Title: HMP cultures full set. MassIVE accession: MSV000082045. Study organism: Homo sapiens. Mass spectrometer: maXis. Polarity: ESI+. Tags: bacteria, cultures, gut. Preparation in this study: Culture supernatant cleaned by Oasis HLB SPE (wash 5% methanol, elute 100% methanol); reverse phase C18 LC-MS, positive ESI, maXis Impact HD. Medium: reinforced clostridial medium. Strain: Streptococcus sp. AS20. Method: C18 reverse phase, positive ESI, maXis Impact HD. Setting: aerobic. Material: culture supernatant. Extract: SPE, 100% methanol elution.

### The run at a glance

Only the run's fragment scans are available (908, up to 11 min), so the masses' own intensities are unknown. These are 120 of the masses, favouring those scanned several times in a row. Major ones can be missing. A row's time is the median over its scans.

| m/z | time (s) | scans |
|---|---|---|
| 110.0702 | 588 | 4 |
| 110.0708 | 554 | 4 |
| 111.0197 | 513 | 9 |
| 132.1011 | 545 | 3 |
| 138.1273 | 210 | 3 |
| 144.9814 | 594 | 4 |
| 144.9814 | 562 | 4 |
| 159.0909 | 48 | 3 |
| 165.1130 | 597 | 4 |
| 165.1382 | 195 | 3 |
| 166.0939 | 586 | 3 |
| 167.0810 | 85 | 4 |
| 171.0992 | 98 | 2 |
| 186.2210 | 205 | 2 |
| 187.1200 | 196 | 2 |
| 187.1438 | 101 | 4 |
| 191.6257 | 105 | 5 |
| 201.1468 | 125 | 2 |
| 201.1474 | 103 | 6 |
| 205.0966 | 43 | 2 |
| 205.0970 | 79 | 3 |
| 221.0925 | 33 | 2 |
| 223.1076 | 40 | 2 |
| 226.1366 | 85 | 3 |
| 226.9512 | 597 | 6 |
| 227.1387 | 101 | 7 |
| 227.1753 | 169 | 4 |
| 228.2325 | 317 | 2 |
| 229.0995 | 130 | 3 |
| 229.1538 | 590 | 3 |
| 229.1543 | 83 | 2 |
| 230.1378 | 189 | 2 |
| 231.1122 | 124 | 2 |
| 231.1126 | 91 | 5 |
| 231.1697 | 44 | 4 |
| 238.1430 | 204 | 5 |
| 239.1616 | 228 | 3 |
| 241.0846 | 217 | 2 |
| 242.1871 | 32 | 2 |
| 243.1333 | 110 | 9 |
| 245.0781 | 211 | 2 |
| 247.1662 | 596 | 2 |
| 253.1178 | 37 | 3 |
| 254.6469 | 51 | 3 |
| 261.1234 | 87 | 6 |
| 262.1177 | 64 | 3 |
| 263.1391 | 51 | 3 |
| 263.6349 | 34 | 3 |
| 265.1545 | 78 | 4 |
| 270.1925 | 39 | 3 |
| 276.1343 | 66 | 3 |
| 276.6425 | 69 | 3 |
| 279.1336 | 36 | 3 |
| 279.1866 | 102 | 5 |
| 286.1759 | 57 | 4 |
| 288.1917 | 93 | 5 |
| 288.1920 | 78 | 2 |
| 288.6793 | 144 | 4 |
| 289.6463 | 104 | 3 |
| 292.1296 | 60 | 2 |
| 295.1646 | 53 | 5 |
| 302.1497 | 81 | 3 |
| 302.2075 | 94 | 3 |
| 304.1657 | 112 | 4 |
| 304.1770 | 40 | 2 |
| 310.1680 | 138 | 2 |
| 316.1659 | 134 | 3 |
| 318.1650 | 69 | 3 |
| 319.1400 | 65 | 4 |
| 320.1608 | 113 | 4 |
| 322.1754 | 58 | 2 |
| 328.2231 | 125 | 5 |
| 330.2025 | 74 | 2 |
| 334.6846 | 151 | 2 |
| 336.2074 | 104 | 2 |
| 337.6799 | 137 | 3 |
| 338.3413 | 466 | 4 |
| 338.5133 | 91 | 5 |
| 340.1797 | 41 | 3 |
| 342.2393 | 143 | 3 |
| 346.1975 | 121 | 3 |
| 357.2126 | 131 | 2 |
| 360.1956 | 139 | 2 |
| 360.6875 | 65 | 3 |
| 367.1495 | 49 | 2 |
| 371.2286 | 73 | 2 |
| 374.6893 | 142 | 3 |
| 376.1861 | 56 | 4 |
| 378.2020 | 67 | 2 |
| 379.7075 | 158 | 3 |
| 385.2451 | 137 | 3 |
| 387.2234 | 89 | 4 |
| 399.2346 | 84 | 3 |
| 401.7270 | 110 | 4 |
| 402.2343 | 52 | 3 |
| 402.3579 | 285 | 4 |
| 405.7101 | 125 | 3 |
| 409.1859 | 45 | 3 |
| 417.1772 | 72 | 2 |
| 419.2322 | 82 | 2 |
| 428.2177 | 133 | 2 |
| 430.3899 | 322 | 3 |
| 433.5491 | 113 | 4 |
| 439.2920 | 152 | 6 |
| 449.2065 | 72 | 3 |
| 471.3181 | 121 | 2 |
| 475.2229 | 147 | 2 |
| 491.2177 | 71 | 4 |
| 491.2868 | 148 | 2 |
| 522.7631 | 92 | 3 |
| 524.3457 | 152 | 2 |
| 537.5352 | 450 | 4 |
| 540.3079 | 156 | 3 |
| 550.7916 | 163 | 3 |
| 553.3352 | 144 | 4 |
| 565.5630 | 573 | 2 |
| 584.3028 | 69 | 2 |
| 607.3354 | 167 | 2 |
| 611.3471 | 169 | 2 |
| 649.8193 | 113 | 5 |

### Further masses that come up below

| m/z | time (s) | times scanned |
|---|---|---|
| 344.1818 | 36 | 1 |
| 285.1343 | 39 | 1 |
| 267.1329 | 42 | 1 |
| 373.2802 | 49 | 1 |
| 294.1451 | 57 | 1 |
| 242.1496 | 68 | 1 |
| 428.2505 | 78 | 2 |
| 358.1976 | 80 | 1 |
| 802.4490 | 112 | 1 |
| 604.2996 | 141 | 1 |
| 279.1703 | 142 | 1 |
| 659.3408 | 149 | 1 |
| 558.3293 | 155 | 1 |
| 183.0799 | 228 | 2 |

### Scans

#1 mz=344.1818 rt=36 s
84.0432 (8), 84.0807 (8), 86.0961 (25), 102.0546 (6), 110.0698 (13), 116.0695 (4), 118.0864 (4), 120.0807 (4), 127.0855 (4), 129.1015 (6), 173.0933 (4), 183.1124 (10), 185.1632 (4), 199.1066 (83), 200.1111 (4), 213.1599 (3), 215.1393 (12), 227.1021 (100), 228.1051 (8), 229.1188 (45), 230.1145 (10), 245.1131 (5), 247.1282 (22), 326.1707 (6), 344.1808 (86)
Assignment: [M+H]+ of C15H25N3O6; a weak lead is Pro-Glu-Val, CC(C)C(NC(=O)C(CCC(=O)O)NC(=O)C1CCCN1)C(=O)O or something close to it. Likely class: Carboxylic acids and derivatives.
Peaks: m/z 84.0432 C4H6NO+ | m/z 84.0807 C5H10N+ | m/z 86.0961 C5H12N+ | m/z 102.0546 C4H8NO2+ | m/z 110.0698 C5H8N3+ | m/z 116.0695 C5H10NO2+ | m/z 118.0864 C5H12NO2+ | m/z 127.0855 C6H11N2O+ | m/z 129.1015 C6H13N2O+ | m/z 183.1124 C9H15N2O2+ loss of C6H11NO4 | m/z 185.1632 C10H21N2O+ loss of C5H5NO5 | m/z 199.1066 C9H15N2O3+ loss of C6H11NO3 | m/z 215.1393 C10H19N2O3+ loss of C5H7NO3 | m/z 227.1021 C10H15N2O4+ loss of C5H11NO2 | m/z 229.1188 C13H15N3O+• | m/z 230.1145 C14H16NO2+ | m/z 245.1131 C10H17N2O5+ loss of C5H9NO | m/z 247.1282 C10H19N2O5+ loss of C5H7NO | m/z 326.1707 C15H24N3O5+ loss of H2O | m/z 344.1808 C15H26N3O6+ precursor

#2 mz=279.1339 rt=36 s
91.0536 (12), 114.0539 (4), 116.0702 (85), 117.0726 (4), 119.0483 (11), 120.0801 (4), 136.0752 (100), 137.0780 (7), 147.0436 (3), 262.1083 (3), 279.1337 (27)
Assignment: Putatively tyrosyl-proline (C14H18N2O4, [M+H]+): NC(Cc1ccc(O)cc1)C(=O)N1CCCC1C(=O)O. (Carboxylic acids and derivatives).
Peaks: m/z 91.0536 C7H7+ benzyl/tropylium | m/z 114.0539 C5H8NO2+ loss of C9H11NO2 | m/z 116.0702 C5H10NO2+ loss of C9H9NO2 | m/z 119.0483 C8H7O+ loss of C6H12N2O3 | m/z 136.0752 C8H10NO+ tyrosine immonium | m/z 147.0436 C9H7O2+ loss of C5H12N2O2 | m/z 279.1337 C14H19N2O4+ precursor

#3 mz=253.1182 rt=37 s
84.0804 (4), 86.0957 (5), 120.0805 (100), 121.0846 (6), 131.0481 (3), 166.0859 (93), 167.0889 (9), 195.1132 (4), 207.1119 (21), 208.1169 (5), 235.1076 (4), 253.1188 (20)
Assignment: Tentative: Ser-phe (C12H16N2O4, [M+H]+), C(N)(CO)C(=O)NC(Cc1ccccc1)C(=O)O, or a close isomer. Compound class: Carboxylic acids and derivatives.
Peaks: m/z 84.0804 C5H10N+ loss of C7H7NO4 | m/z 86.0957 C5H12N+ loss of C7H5NO4 | m/z 131.0481 C9H7O+ loss of C3H10N2O3 | m/z 166.0859 C9H12NO2+ loss of C3H5NO2 | m/z 207.1119 C11H15N2O2+ loss of CH2O2 | m/z 235.1076 C12H15N2O3+ loss of H2O | m/z 253.1188 C12H17N2O4+ precursor

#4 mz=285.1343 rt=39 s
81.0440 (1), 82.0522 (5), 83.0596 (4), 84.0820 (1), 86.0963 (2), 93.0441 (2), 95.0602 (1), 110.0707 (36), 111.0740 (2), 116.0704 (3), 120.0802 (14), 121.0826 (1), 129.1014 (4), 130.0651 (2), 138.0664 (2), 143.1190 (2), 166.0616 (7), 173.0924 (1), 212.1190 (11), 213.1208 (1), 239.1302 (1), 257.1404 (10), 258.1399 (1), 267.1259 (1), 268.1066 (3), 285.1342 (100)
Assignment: [M+H]+ of C15H16N4O2; a weak lead is CYCLO(-HIS-PHE), O=C1NC(Cc2cnc[nH]2)C(=O)NC1Cc1ccccc1 or something close to it. Likely class: Carboxylic acids and derivatives.
Peaks: m/z 83.0596 C4H7N2+ | m/z 86.0963 C5H12N+ loss of C10H5N3O2 | m/z 93.0441 C5H5N2+ loss of C10H12N2O2 | m/z 110.0707 C5H8N3+ loss of C10H9NO2 | m/z 116.0704 C5H10NO2+ loss of C10H7N3 | m/z 130.0651 C9H8N+ loss of C6H9N3O2 | m/z 268.1066 C15H14N3O2+ loss of NH3 | m/z 285.1342 C15H17N4O2+ precursor

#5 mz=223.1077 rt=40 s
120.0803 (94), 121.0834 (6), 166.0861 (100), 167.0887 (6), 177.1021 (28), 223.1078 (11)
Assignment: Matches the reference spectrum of Glycyl-L-phenylalanine. Formula C11H14N2O3, ion [M+H]+, structure NCC(=O)NC(Cc1ccccc1)C(=O)O. Belongs to Organic acids and derivatives / Carboxylic acids and derivatives.
Peaks: m/z 166.0861 C9H12NO2+ loss of C2H3NO | m/z 177.1021 C10H13N2O+ loss of CH2O2 | m/z 223.1078 C11H15N2O3+ precursor

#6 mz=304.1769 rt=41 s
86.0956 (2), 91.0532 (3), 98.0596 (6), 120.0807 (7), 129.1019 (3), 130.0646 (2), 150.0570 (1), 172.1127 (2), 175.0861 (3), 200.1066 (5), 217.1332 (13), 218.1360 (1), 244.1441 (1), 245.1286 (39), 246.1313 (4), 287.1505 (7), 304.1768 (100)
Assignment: Likely N=C(N)NCCCC1NC(=O)C(Cc2ccccc2)NC1=O or a close isomer (C15H21N5O2, [M+H]+). Likely class: Carboxylic acids and derivatives.
Peaks: m/z 86.0956 C5H12N+ | m/z 91.0532 C7H7+ | m/z 98.0596 C5H8NO+ | m/z 129.1019 C6H13N2O+ loss of C9H9N3O | m/z 130.0646 C9H8N+ loss of C6H14N4O2 | m/z 175.0861 C10H11N2O+ loss of C5H11N3O | m/z 200.1066 C13H14NO+ loss of C2H8N4O | m/z 217.1332 C13H17N2O+ loss of C2H5N3O | m/z 245.1286 C14H17N2O2+ loss of CH5N3 | m/z 287.1505 C15H19N4O2+ loss of NH3 | m/z 304.1768 C15H22N5O2+ precursor

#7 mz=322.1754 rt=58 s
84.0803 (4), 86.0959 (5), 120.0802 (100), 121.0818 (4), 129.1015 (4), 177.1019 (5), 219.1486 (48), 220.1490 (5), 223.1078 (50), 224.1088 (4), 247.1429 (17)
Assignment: Likely Val-Phe-Gly, CC(C)C(N)C(=O)NC(Cc1ccccc1)C(=O)NCC(=O)O or a close isomer (C16H23N3O4, [M+H]+). Likely class: Polypeptides.
Peaks: m/z 86.0959 C5H12N+ | m/z 177.1019 C10H13N2O+ loss of C6H11NO3 | m/z 219.1486 C13H19N2O+ loss of C3H5NO3 | m/z 223.1078 C11H15N2O3+ loss of C5H9NO | m/z 247.1429 C14H19N2O2+ loss of C2H5NO2

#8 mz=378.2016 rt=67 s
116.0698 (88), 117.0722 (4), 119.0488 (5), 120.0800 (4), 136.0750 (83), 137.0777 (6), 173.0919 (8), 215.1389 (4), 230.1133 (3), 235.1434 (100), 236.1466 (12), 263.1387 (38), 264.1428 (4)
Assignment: Likely Tyr-Val-Pro, CC(C)C(NC(=O)C(N)Cc1ccc(O)cc1)C(=O)N1CCCC1C(=O)O or a close isomer (C19H27N3O5, [M+H]+). Likely class: Carboxylic acids and derivatives.
Peaks: m/z 116.0698 C5H10NO2+ | m/z 119.0488 C8H7O+ | m/z 136.0750 C8H10NO+ | m/z 173.0919 C7H13N2O3+ | m/z 215.1389 C10H19N2O3+ loss of C9H9NO2 | m/z 235.1434 C13H19N2O2+ loss of C6H9NO3 | m/z 263.1387 C14H19N2O3+ loss of C5H9NO2

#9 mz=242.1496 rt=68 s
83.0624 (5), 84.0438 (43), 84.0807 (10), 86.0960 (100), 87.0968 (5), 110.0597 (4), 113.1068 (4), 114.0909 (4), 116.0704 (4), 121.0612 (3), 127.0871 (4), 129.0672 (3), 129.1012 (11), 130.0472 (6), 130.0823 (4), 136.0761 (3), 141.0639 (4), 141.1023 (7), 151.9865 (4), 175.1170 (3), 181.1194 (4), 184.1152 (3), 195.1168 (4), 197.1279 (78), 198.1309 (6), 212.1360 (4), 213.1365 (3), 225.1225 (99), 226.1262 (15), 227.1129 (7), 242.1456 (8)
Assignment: [M+H]+ of C11H19N3O3; a weak lead is CC(C)CC1NC(=O)C(CCC(N)=O)NC1=O or something close to it. Likely class: Carboxylic acids and derivatives.
Peaks: m/z 84.0438 C4H6NO+ loss of C7H14N2O2 | m/z 84.0807 C5H10N+ loss of C6H10N2O3 | m/z 86.0960 C5H12N+ loss of C6H8N2O3 | m/z 113.1068 C6H13N2+ loss of C5H7NO3 | m/z 116.0704 C5H10NO2+ loss of C6H10N2O | m/z 127.0871 C6H11N2O+ loss of C5H9NO2 | m/z 129.1012 C6H13N2O+ loss of C5H7NO2 | m/z 141.0639 C6H9N2O2+ loss of C5H11NO | m/z 141.1023 C7H13N2O+ loss of C4H7NO2 | m/z 197.1279 C10H17N2O2+ loss of CH3NO | m/z 225.1225 C11H17N2O3+ loss of NH3 | m/z 242.1456 C11H20N3O3+ precursor

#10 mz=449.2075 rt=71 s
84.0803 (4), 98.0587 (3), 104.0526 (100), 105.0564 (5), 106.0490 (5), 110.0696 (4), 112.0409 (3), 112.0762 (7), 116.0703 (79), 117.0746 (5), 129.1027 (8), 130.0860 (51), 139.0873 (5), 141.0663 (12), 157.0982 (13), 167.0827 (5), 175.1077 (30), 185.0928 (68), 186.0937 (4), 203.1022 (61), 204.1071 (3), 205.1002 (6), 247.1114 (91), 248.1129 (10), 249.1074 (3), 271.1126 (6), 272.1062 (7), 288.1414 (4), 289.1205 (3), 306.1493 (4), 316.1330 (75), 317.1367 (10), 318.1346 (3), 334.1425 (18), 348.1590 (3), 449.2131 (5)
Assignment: Likely CSCCC(NC(=O)C(NC(=O)C(N)C(C)O)C(C)O)C(=O)N1CCCC1C(=O)O or a close isomer (C18H32N4O7S, [M+H]+). Likely class: Carboxylic acids and derivatives.
Peaks: m/z 84.0803 C5H10N+ | m/z 104.0526 C4H10NS+ | m/z 106.0490 C3H8NO3+ | m/z 112.0762 C6H10NO+ | m/z 116.0703 C5H10NO2+ | m/z 129.1027 C6H13N2O+ | m/z 130.0860 C6H12NO2+ | m/z 167.0827 C5H15N2O2S+ | m/z 175.1077 C7H15N2O3+ | m/z 185.0928 C11H11N3+• | m/z 203.1022 C8H15N2O4+ | m/z 247.1114 C10H19N2O3S+ | m/z 306.1493 C17H24NO2S+

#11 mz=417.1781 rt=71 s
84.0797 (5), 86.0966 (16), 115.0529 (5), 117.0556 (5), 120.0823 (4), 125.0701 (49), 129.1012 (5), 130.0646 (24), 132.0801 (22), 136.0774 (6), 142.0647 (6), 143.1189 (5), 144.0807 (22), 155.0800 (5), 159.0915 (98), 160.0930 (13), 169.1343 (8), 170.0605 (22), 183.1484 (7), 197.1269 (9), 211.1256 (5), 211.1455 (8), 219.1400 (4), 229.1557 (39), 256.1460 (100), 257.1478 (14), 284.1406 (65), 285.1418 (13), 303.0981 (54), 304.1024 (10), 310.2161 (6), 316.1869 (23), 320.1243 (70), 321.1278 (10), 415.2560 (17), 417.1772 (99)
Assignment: Likely O=C(O)CC(NC(=O)C(Cc1c[nH]c2ccccc12)NC(=O)C1CCCN1)C(=O)O or a close isomer (C20H24N4O6, [M+H]+).
Peaks: m/z 84.0797 C5H10N+ | m/z 86.0966 C5H12N+ | m/z 115.0529 C9H7+ | m/z 125.0701 C6H9N2O+ | m/z 129.1012 C6H13N2O+ | m/z 130.0646 C9H8N+ | m/z 132.0801 C9H10N+ | m/z 142.0647 C10H8N+ | m/z 144.0807 C10H10N+ | m/z 155.0800 C7H11N2O2+ | m/z 159.0915 C10H11N2+ | m/z 183.1484 C10H19N2O+ | m/z 197.1269 C10H17N2O2+ | m/z 211.1455 C16H19+ | m/z 256.1460 C17H20O2+• | m/z 284.1406 C18H20O3+• | m/z 316.1869 C17H24N4O2+• | m/z 417.1772 C20H25N4O6+ precursor

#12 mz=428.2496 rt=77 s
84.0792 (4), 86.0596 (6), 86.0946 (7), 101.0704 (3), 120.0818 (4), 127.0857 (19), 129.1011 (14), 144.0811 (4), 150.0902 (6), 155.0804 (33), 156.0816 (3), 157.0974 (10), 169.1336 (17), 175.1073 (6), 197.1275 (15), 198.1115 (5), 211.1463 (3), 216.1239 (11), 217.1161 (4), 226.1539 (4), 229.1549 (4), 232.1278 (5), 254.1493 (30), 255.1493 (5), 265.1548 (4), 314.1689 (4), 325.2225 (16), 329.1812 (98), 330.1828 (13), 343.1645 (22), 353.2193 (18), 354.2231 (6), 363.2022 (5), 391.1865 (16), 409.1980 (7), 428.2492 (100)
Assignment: Likely CC(C)C(N)C(=O)N1CCCC1C(=O)NCC(=O)NC(C(=O)NCC(=O)O)C(C)C or a close isomer (C19H33N5O6, [M+H]+). Likely class: Polypeptides.
Peaks: m/z 84.0792 C5H10N+ | m/z 86.0596 C4H8NO+ | m/z 127.0857 C6H11N2O+ | m/z 129.1011 C6H13N2O+ | m/z 150.0902 C9H12NO+ | m/z 155.0804 C7H11N2O2+ | m/z 157.0974 C7H13N2O2+ | m/z 169.1336 C9H17N2O+ | m/z 175.1073 C7H15N2O3+ | m/z 197.1275 C10H17N2O2+ | m/z 198.1115 C10H16NO3+ | m/z 216.1239 C11H14N5+ | m/z 226.1539 C11H20N3O2+ | m/z 229.1549 C11H21N2O3+ loss of C8H13N3O3 | m/z 232.1278 C9H18N3O4+ loss of C10H16N2O2 | m/z 254.1493 C12H20N3O3+ loss of C7H14N2O3 | m/z 255.1493 C16H19N2O+ | m/z 265.1548 C14H21N2O3+ loss of C5H13N3O3 | m/z 325.2225 C16H29N4O3+ loss of C3H5NO3 | m/z 329.1812 C14H25N4O5+ loss of C5H9NO | m/z 363.2022 C18H27N4O4+ | m/z 428.2492 C19H34N5O6+ precursor

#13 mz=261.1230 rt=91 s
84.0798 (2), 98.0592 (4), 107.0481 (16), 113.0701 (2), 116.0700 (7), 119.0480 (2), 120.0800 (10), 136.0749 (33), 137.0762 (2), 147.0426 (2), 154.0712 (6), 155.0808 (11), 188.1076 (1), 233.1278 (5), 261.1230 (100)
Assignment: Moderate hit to cyclo(tyrosyl-prolyl), O=C1C(Cc2ccc(O)cc2)N=C(O)C2CCCN12; C14H16N2O3 as [M+H]+. The formula is firmer than the structure. (Organic acids and derivatives / Carboxylic acids and derivatives).
Peaks: m/z 98.0592 C5H8NO+ loss of C9H9NO2 | m/z 107.0481 C7H7O+ loss of C7H10N2O2 | m/z 113.0701 C5H9N2O+ loss of C9H8O2 | m/z 119.0480 C8H7O+ loss of C6H10N2O2 | m/z 136.0749 C8H10NO+ loss of C6H7NO2 | m/z 147.0426 C9H7O2+ loss of C5H10N2O | m/z 155.0808 C7H11N2O2+ loss of C7H6O | m/z 233.1278 C13H17N2O2+ loss of CO | m/z 261.1230 C14H17N2O3+ precursor

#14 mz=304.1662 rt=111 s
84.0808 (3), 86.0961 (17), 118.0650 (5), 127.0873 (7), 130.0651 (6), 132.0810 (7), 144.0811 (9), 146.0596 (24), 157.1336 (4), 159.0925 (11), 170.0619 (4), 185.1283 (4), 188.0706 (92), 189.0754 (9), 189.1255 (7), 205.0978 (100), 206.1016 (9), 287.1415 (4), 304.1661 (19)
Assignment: [M+H]+ of C16H21N3O3; a weak lead is Val-trp, CC(C)C(N)C(=O)NC(Cc1c[nH]c2ccccc12)C(=O)O or something close to it. Likely class: Carboxylic acids and derivatives.
Peaks: m/z 86.0961 C5H12N+ | m/z 118.0650 C8H8N+ loss of C8H14N2O3 | m/z 130.0651 C9H8N+ loss of C7H14N2O3 | m/z 132.0810 C9H10N+ loss of C7H12N2O3 | m/z 144.0811 C10H10N+ loss of C6H12N2O3 | m/z 146.0596 C9H8NO+ loss of C7H14N2O2 | m/z 157.1336 C8H17N2O+ loss of C8H5NO2 | m/z 185.1283 C9H17N2O2+ loss of C7H5NO | m/z 188.0706 C11H10NO2+ loss of C5H12N2O | m/z 189.1255 C13H17O+ loss of C3H5N3O2 | m/z 304.1661 C16H22N3O3+ precursor

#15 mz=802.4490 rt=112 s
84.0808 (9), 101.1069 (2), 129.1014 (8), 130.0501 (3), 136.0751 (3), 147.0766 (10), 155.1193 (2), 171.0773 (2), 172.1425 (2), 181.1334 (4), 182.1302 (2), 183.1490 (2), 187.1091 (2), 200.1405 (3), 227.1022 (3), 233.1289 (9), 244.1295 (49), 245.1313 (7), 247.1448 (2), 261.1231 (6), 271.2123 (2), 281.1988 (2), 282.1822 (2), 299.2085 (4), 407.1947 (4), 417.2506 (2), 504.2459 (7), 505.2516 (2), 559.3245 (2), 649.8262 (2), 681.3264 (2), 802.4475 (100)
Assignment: [M+H]+ of C38H59N9O10; a weak lead is CC(NC(=O)C(N)CCCCN)C(=O)NC(C(=O)N1CCCC1C(=O)NC(Cc1ccc(O)cc1)C(=O)N1CCCC1C(=O)NC(CCC(N)=O)C(=O)O)C(C)C or something close to it. Likely class: Carboxylic acids and derivatives.
Peaks: m/z 84.0808 C5H10N+ | m/z 129.1014 C6H13N2O+ | m/z 130.0501 C5H8NO3+ | m/z 136.0751 C8H10NO+ | m/z 147.0766 C5H11N2O3+ | m/z 172.1425 C8H18N3O+ | m/z 181.1334 C10H17N2O+ | m/z 281.1988 C19H25N2+ | m/z 802.4475 C38H60N9O10+ precursor

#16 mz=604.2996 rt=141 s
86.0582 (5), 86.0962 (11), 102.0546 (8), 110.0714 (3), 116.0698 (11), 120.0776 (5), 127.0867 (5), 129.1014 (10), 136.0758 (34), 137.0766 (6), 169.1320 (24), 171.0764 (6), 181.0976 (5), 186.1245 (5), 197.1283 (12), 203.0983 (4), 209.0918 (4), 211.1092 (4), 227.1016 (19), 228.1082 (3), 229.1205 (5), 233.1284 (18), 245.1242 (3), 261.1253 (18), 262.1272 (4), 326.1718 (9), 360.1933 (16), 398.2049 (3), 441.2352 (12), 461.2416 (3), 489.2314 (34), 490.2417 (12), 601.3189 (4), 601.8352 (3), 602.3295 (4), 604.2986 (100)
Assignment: Likely beta-casochemotide-1, CC(C)C(NC(=O)C1CCCN1C(=O)C(N)Cc1ccc(O)cc1)C(=O)NC(CCC(=O)O)C(=O)N1CCCC1C(=O)O or a close isomer (C29H41N5O9, [M+H]+). Likely class: Polypeptides.
Peaks: m/z 86.0962 C5H12N+ | m/z 102.0546 C4H8NO2+ | m/z 110.0714 C5H8N3+ | m/z 116.0698 C5H10NO2+ | m/z 127.0867 C6H11N2O+ | m/z 129.1014 C6H13N2O+ | m/z 136.0758 C8H10NO+ | m/z 169.1320 C9H17N2O+ | m/z 171.0764 C7H11N2O3+ | m/z 197.1283 C10H17N2O2+ | m/z 209.0918 C10H13N2O3+ | m/z 227.1016 C10H15N2O4+ | m/z 229.1205 C15H17O2+ | m/z 233.1284 C13H17N2O2+ | m/z 261.1253 C19H17O+ | m/z 398.2049 C22H28N3O4+ | m/z 461.2416 C28H33N2O4+ | m/z 489.2314 C24H33N4O7+ loss of C5H9NO2 | m/z 604.2986 C29H42N5O9+ precursor

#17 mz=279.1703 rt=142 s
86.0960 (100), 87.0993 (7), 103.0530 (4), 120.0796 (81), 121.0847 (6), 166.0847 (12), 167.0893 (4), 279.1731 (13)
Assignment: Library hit: H-Leu-Phe-OH; C15H22N2O3; [M+H]+; NC(CC(C)C)C(=O)NC(Cc1ccccc1)C(=O)O. Isomers are not excluded. (Organic acids and derivatives > Carboxylic acids and derivatives).
Peaks: m/z 86.0960 C5H12N+ loss of C10H11NO3 | m/z 103.0530 C8H7+ loss of C7H16N2O3 | m/z 166.0847 C9H12NO2+ loss of C6H11NO

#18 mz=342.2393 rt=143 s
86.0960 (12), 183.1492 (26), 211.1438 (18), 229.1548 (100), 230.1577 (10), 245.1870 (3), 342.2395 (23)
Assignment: diprotin A, C17H31N3O4, [M+H]+, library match (level 2). SMILES CCC(C)C(N)C(=O)N1CCCC1C(=O)NC(C(=O)O)C(C)CC Regioisomers cannot be ruled out by MS2. Compound class: Carboxylic acids and derivatives.
Peaks: m/z 86.0960 C5H12N+ | m/z 183.1492 C10H19N2O+ loss of C7H13NO3 | m/z 211.1438 C11H19N2O2+ loss of C6H13NO2 | m/z 229.1548 C11H21N2O3+ loss of C6H11NO | m/z 342.2395 C17H32N3O4+ precursor

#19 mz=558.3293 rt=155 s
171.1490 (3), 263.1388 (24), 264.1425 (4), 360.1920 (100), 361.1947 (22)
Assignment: Likely CC(C)C(N)C(=O)NC(C(=O)N1CCCC1C(=O)N1CCCC1C(=O)NC(Cc1ccccc1)C(=O)O)C(C)C or a close isomer (C29H43N5O6, [M+H]+). Likely class: Polypeptides.
Peaks: m/z 263.1388 C14H19N2O3+ | m/z 360.1920 C19H26N3O4+ loss of C10H18N2O2

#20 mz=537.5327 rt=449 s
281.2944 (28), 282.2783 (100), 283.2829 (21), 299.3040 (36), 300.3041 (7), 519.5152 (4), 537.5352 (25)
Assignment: [M+H]+ of C34H68N2O2; a weak lead is N-[2-(hexadecanoylamino)ethyl]hexadecanamide, CCCCCCCCCCCCCCCC(=O)NCCNC(=O)CCCCCCCCCCCCCCC or something close to it. Likely class: Fatty Acyls.
Peaks: m/z 281.2944 C18H37N2+ | m/z 282.2783 C18H36NO+ | m/z 299.3040 C18H39N2O+ | m/z 537.5352 C34H69N2O2+ precursor

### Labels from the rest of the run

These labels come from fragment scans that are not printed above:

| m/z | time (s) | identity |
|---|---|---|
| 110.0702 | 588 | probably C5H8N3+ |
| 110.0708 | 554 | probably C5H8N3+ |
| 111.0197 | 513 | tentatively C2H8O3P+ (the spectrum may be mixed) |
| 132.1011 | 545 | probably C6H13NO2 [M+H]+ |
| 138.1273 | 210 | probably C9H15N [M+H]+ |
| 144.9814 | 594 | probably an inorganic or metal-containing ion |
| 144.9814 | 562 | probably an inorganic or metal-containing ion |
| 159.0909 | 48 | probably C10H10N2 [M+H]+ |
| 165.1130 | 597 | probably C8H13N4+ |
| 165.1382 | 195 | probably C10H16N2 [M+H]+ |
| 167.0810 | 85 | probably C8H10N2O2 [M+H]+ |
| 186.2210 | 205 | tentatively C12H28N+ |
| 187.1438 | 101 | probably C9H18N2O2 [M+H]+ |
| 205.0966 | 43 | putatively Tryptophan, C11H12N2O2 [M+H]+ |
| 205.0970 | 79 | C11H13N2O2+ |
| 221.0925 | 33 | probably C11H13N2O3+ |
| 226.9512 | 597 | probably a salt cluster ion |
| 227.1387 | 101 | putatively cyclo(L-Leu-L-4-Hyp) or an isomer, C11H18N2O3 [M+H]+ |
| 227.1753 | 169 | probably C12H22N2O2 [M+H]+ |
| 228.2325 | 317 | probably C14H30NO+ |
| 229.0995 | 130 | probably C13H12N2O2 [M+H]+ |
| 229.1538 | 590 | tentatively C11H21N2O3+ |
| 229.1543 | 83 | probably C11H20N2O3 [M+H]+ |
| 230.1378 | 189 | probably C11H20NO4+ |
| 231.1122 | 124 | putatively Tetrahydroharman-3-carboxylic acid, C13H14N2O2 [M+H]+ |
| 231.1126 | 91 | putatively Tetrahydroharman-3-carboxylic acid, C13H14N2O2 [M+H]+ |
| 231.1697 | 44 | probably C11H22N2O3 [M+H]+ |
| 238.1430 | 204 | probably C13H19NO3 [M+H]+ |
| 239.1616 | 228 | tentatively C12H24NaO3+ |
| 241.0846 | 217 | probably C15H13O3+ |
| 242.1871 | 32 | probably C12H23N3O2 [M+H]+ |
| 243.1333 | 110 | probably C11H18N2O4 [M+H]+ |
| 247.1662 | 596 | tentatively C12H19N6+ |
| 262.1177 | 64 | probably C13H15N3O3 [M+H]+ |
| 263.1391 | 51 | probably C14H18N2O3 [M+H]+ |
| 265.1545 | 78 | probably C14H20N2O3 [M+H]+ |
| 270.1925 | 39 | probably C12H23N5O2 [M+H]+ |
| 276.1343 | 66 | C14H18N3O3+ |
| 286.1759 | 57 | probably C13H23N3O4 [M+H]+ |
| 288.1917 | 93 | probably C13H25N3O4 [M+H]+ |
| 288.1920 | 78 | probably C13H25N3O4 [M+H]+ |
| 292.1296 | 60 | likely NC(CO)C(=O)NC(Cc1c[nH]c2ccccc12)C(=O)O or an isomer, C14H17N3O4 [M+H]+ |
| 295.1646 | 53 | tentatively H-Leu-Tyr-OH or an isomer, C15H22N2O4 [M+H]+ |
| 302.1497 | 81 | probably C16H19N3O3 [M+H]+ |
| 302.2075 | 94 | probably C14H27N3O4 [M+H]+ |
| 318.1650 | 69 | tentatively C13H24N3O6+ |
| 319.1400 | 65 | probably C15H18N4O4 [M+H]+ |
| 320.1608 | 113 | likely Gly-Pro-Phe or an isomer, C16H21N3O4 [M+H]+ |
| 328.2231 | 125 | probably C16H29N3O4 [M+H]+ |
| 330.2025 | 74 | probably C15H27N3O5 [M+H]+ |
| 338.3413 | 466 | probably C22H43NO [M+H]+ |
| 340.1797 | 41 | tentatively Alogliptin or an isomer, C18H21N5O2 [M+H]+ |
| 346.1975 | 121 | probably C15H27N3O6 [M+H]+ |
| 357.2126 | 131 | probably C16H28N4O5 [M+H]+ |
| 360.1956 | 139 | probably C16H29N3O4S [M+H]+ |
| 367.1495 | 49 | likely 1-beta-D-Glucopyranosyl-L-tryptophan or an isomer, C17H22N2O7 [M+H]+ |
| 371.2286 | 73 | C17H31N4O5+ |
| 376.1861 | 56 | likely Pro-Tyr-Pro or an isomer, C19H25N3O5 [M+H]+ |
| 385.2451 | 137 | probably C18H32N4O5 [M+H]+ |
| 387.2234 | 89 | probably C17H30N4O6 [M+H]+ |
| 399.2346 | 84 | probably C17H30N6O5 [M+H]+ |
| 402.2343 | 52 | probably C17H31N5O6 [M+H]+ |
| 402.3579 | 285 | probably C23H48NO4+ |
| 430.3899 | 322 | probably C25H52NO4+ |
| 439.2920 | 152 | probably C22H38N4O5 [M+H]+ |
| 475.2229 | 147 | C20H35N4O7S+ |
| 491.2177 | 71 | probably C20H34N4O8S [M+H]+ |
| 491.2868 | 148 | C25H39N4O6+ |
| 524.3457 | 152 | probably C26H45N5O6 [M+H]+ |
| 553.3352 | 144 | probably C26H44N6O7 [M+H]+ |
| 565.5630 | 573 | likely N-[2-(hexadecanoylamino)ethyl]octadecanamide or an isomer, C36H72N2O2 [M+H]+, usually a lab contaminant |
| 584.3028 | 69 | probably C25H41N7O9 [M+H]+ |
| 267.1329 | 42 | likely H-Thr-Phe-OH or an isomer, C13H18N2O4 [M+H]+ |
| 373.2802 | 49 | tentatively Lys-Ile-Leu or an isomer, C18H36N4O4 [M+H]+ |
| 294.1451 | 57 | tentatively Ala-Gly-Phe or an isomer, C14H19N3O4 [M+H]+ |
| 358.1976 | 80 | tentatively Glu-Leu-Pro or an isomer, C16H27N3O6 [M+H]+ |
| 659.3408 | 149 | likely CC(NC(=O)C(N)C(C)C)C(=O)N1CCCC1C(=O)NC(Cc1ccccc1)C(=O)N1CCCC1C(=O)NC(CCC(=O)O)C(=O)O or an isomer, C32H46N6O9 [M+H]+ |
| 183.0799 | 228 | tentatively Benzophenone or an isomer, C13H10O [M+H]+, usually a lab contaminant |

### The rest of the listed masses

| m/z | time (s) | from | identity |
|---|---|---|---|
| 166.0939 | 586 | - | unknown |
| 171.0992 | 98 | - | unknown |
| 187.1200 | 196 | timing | probably [M+Na]+ of the molecule that gives 165.1382 (C10H16N2) |
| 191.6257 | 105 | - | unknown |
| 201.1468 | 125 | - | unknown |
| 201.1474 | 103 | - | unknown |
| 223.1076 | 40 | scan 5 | putatively Glycyl-L-phenylalanine, C11H14N2O3 [M+H]+ |
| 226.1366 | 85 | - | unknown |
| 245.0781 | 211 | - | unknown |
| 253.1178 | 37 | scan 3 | tentatively Ser-phe or an isomer, C12H16N2O4 [M+H]+ |
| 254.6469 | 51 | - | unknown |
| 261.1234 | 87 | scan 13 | tentatively cyclo(tyrosyl-prolyl) or an isomer, C14H16N2O3 [M+H]+ |
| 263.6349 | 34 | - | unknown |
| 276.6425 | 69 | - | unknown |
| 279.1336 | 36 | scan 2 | putatively tyrosyl-proline, C14H18N2O4 [M+H]+ |
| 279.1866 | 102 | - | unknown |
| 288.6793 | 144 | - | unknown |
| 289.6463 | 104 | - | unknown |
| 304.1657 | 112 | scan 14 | tentatively Val-trp or an isomer, C16H21N3O3 [M+H]+ |
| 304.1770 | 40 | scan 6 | likely N=C(N)NCCCC1NC(=O)C(Cc2ccccc2)NC1=O or an isomer, C15H21N5O2 [M+H]+ |
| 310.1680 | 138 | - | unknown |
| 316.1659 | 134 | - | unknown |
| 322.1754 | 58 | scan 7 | likely Val-Phe-Gly or an isomer, C16H23N3O4 [M+H]+ |
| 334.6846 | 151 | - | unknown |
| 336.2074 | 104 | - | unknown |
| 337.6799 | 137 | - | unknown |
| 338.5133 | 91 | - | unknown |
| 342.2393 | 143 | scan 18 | putatively diprotin A or an isomer, C17H31N3O4 [M+H]+ |
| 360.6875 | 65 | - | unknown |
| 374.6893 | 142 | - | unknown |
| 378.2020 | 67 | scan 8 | likely Tyr-Val-Pro or an isomer, C19H27N3O5 [M+H]+ |
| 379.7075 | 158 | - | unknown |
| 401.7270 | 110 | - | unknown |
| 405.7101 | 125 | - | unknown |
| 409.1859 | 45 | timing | probably [2M+H]+ of the molecule that gives 205.0966 (putatively Tryptophan) |
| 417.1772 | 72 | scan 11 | likely O=C(O)CC(NC(=O)C(Cc1c[nH]c2ccccc12)NC(=O)C1CCCN1)C(=O)O or an isomer, C20H24N4O6 [M+H]+ |
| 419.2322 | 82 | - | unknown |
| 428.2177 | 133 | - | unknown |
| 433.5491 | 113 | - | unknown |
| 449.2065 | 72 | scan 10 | likely CSCCC(NC(=O)C(NC(=O)C(N)C(C)O)C(C)O)C(=O)N1CCCC1C(=O)O or an isomer, C18H32N4O7S [M+H]+ |
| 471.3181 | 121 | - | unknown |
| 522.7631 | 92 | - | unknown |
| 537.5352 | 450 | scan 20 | tentatively N-[2-(hexadecanoylamino)ethyl]hexadecanamide or an isomer, C34H68N2O2 [M+H]+, usually a lab contaminant |
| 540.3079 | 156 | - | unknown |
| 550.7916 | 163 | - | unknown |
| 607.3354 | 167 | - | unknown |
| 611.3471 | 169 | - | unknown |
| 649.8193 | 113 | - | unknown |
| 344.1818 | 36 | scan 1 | tentatively Pro-Glu-Val or an isomer, C15H25N3O6 [M+H]+ |
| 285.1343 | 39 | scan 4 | tentatively CYCLO(-HIS-PHE) or an isomer, C15H16N4O2 [M+H]+ |
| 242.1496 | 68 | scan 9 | tentatively CC(C)CC1NC(=O)C(CCC(N)=O)NC1=O or an isomer, C11H19N3O3 [M+H]+ |
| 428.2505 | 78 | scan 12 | likely CC(C)C(N)C(=O)N1CCCC1C(=O)NCC(=O)NC(C(=O)NCC(=O)O)C(C)C or an isomer, C19H33N5O6 [M+H]+ |
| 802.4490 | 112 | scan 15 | tentatively CC(NC(=O)C(N)CCCCN)C(=O)NC(C(=O)N1CCCC1C(=O)NC(Cc1ccc(O)cc1)C(=O)N1CCCC1C(=O)NC(CCC(N)=O)C(=O)O)C(C)C or an isomer, C38H59N9O10 [M+H]+ |
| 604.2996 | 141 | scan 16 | likely beta-casochemotide-1 or an isomer, C29H41N5O9 [M+H]+ |
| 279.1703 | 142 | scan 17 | putatively H-Leu-Phe-OH or an isomer, C15H22N2O3 [M+H]+ |
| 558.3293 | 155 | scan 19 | likely CC(C)C(N)C(=O)NC(C(=O)N1CCCC1C(=O)N1CCCC1C(=O)NC(Cc1ccccc1)C(=O)O)C(C)C or an isomer, C29H43N5O6 [M+H]+ |

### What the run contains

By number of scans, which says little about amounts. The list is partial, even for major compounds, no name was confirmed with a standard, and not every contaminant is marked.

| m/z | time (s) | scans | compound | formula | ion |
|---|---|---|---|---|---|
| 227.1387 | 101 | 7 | putatively cyclo(L-Leu-L-4-Hyp) or an isomer | C11H18N2O3 | [M+H]+ |
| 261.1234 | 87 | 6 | tentatively cyclo(tyrosyl-prolyl) or an isomer | C14H16N2O3 | [M+H]+ |
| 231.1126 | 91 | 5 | putatively Tetrahydroharman-3-carboxylic acid | C13H14N2O2 | [M+H]+ |
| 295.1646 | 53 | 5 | tentatively H-Leu-Tyr-OH or an isomer | C15H22N2O4 | [M+H]+ |
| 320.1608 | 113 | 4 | likely Gly-Pro-Phe or an isomer | C16H21N3O4 | [M+H]+ |
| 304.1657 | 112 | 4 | tentatively Val-trp or an isomer | C16H21N3O3 | [M+H]+ |
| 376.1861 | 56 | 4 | likely Pro-Tyr-Pro or an isomer | C19H25N3O5 | [M+H]+ |
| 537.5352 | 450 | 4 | tentatively N-[2-(hexadecanoylamino)ethyl]hexadecanamide or an isomer, usually a lab contaminant | C34H68N2O2 | [M+H]+ |
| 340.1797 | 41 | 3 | tentatively Alogliptin or an isomer | C18H21N5O2 | [M+H]+ |
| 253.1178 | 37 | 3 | tentatively Ser-phe or an isomer | C12H16N2O4 | [M+H]+ |
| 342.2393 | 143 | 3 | putatively diprotin A or an isomer | C17H31N3O4 | [M+H]+ |
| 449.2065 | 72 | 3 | likely CSCCC(NC(=O)C(NC(=O)C(N)C(C)O)C(C)O)C(=O)N1CCCC1C(=O)O or an isomer | C18H32N4O7S | [M+H]+ |
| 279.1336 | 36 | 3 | putatively tyrosyl-proline | C14H18N2O4 | [M+H]+ |
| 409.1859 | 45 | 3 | putatively Tryptophan | C11H12N2O2 | probably [2M+H]+ |
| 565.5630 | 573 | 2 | likely N-[2-(hexadecanoylamino)ethyl]octadecanamide or an isomer, usually a lab contaminant | C36H72N2O2 | [M+H]+ |
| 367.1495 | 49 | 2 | likely 1-beta-D-Glucopyranosyl-L-tryptophan or an isomer | C17H22N2O7 | [M+H]+ |
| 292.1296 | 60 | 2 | likely NC(CO)C(=O)NC(Cc1c[nH]c2ccccc12)C(=O)O or an isomer | C14H17N3O4 | [M+H]+ |
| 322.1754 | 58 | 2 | likely Val-Phe-Gly or an isomer | C16H23N3O4 | [M+H]+ |
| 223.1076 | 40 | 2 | putatively Glycyl-L-phenylalanine | C11H14N2O3 | [M+H]+ |
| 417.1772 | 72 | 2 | likely O=C(O)CC(NC(=O)C(Cc1c[nH]c2ccccc12)NC(=O)C1CCCN1)C(=O)O or an isomer | C20H24N4O6 | [M+H]+ |
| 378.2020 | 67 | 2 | likely Tyr-Val-Pro or an isomer | C19H27N3O5 | [M+H]+ |
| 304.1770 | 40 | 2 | likely N=C(N)NCCCC1NC(=O)C(Cc2ccccc2)NC1=O or an isomer | C15H21N5O2 | [M+H]+ |
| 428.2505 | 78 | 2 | likely CC(C)C(N)C(=O)N1CCCC1C(=O)NCC(=O)NC(C(=O)NCC(=O)O)C(C)C or an isomer | C19H33N5O6 | [M+H]+ |
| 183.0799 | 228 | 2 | tentatively Benzophenone or an isomer, usually a lab contaminant | C13H10O | [M+H]+ |
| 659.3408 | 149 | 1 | likely CC(NC(=O)C(N)C(C)C)C(=O)N1CCCC1C(=O)NC(Cc1ccccc1)C(=O)N1CCCC1C(=O)NC(CCC(=O)O)C(=O)O or an isomer | C32H46N6O9 | [M+H]+ |
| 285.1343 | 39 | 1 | tentatively CYCLO(-HIS-PHE) or an isomer | C15H16N4O2 | [M+H]+ |
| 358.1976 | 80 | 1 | tentatively Glu-Leu-Pro or an isomer | C16H27N3O6 | [M+H]+ |
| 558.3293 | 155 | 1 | likely CC(C)C(N)C(=O)NC(C(=O)N1CCCC1C(=O)N1CCCC1C(=O)NC(Cc1ccccc1)C(=O)O)C(C)C or an isomer | C29H43N5O6 | [M+H]+ |
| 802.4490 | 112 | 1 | tentatively CC(NC(=O)C(N)CCCCN)C(=O)NC(C(=O)N1CCCC1C(=O)NC(Cc1ccc(O)cc1)C(=O)N1CCCC1C(=O)NC(CCC(N)=O)C(=O)O)C(C)C or an isomer | C38H59N9O10 | [M+H]+ |
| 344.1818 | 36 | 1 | tentatively Pro-Glu-Val or an isomer | C15H25N3O6 | [M+H]+ |
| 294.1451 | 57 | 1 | tentatively Ala-Gly-Phe or an isomer | C14H19N3O4 | [M+H]+ |
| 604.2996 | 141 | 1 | likely beta-casochemotide-1 or an isomer | C29H41N5O9 | [M+H]+ |
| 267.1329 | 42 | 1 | likely H-Thr-Phe-OH or an isomer | C13H18N2O4 | [M+H]+ |
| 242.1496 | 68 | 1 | tentatively CC(C)CC1NC(=O)C(CCC(N)=O)NC1=O or an isomer | C11H19N3O3 | [M+H]+ |
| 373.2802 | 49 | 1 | tentatively Lys-Ile-Leu or an isomer | C18H36N4O4 | [M+H]+ |
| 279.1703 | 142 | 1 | putatively H-Leu-Phe-OH or an isomer | C15H22N2O3 | [M+H]+ |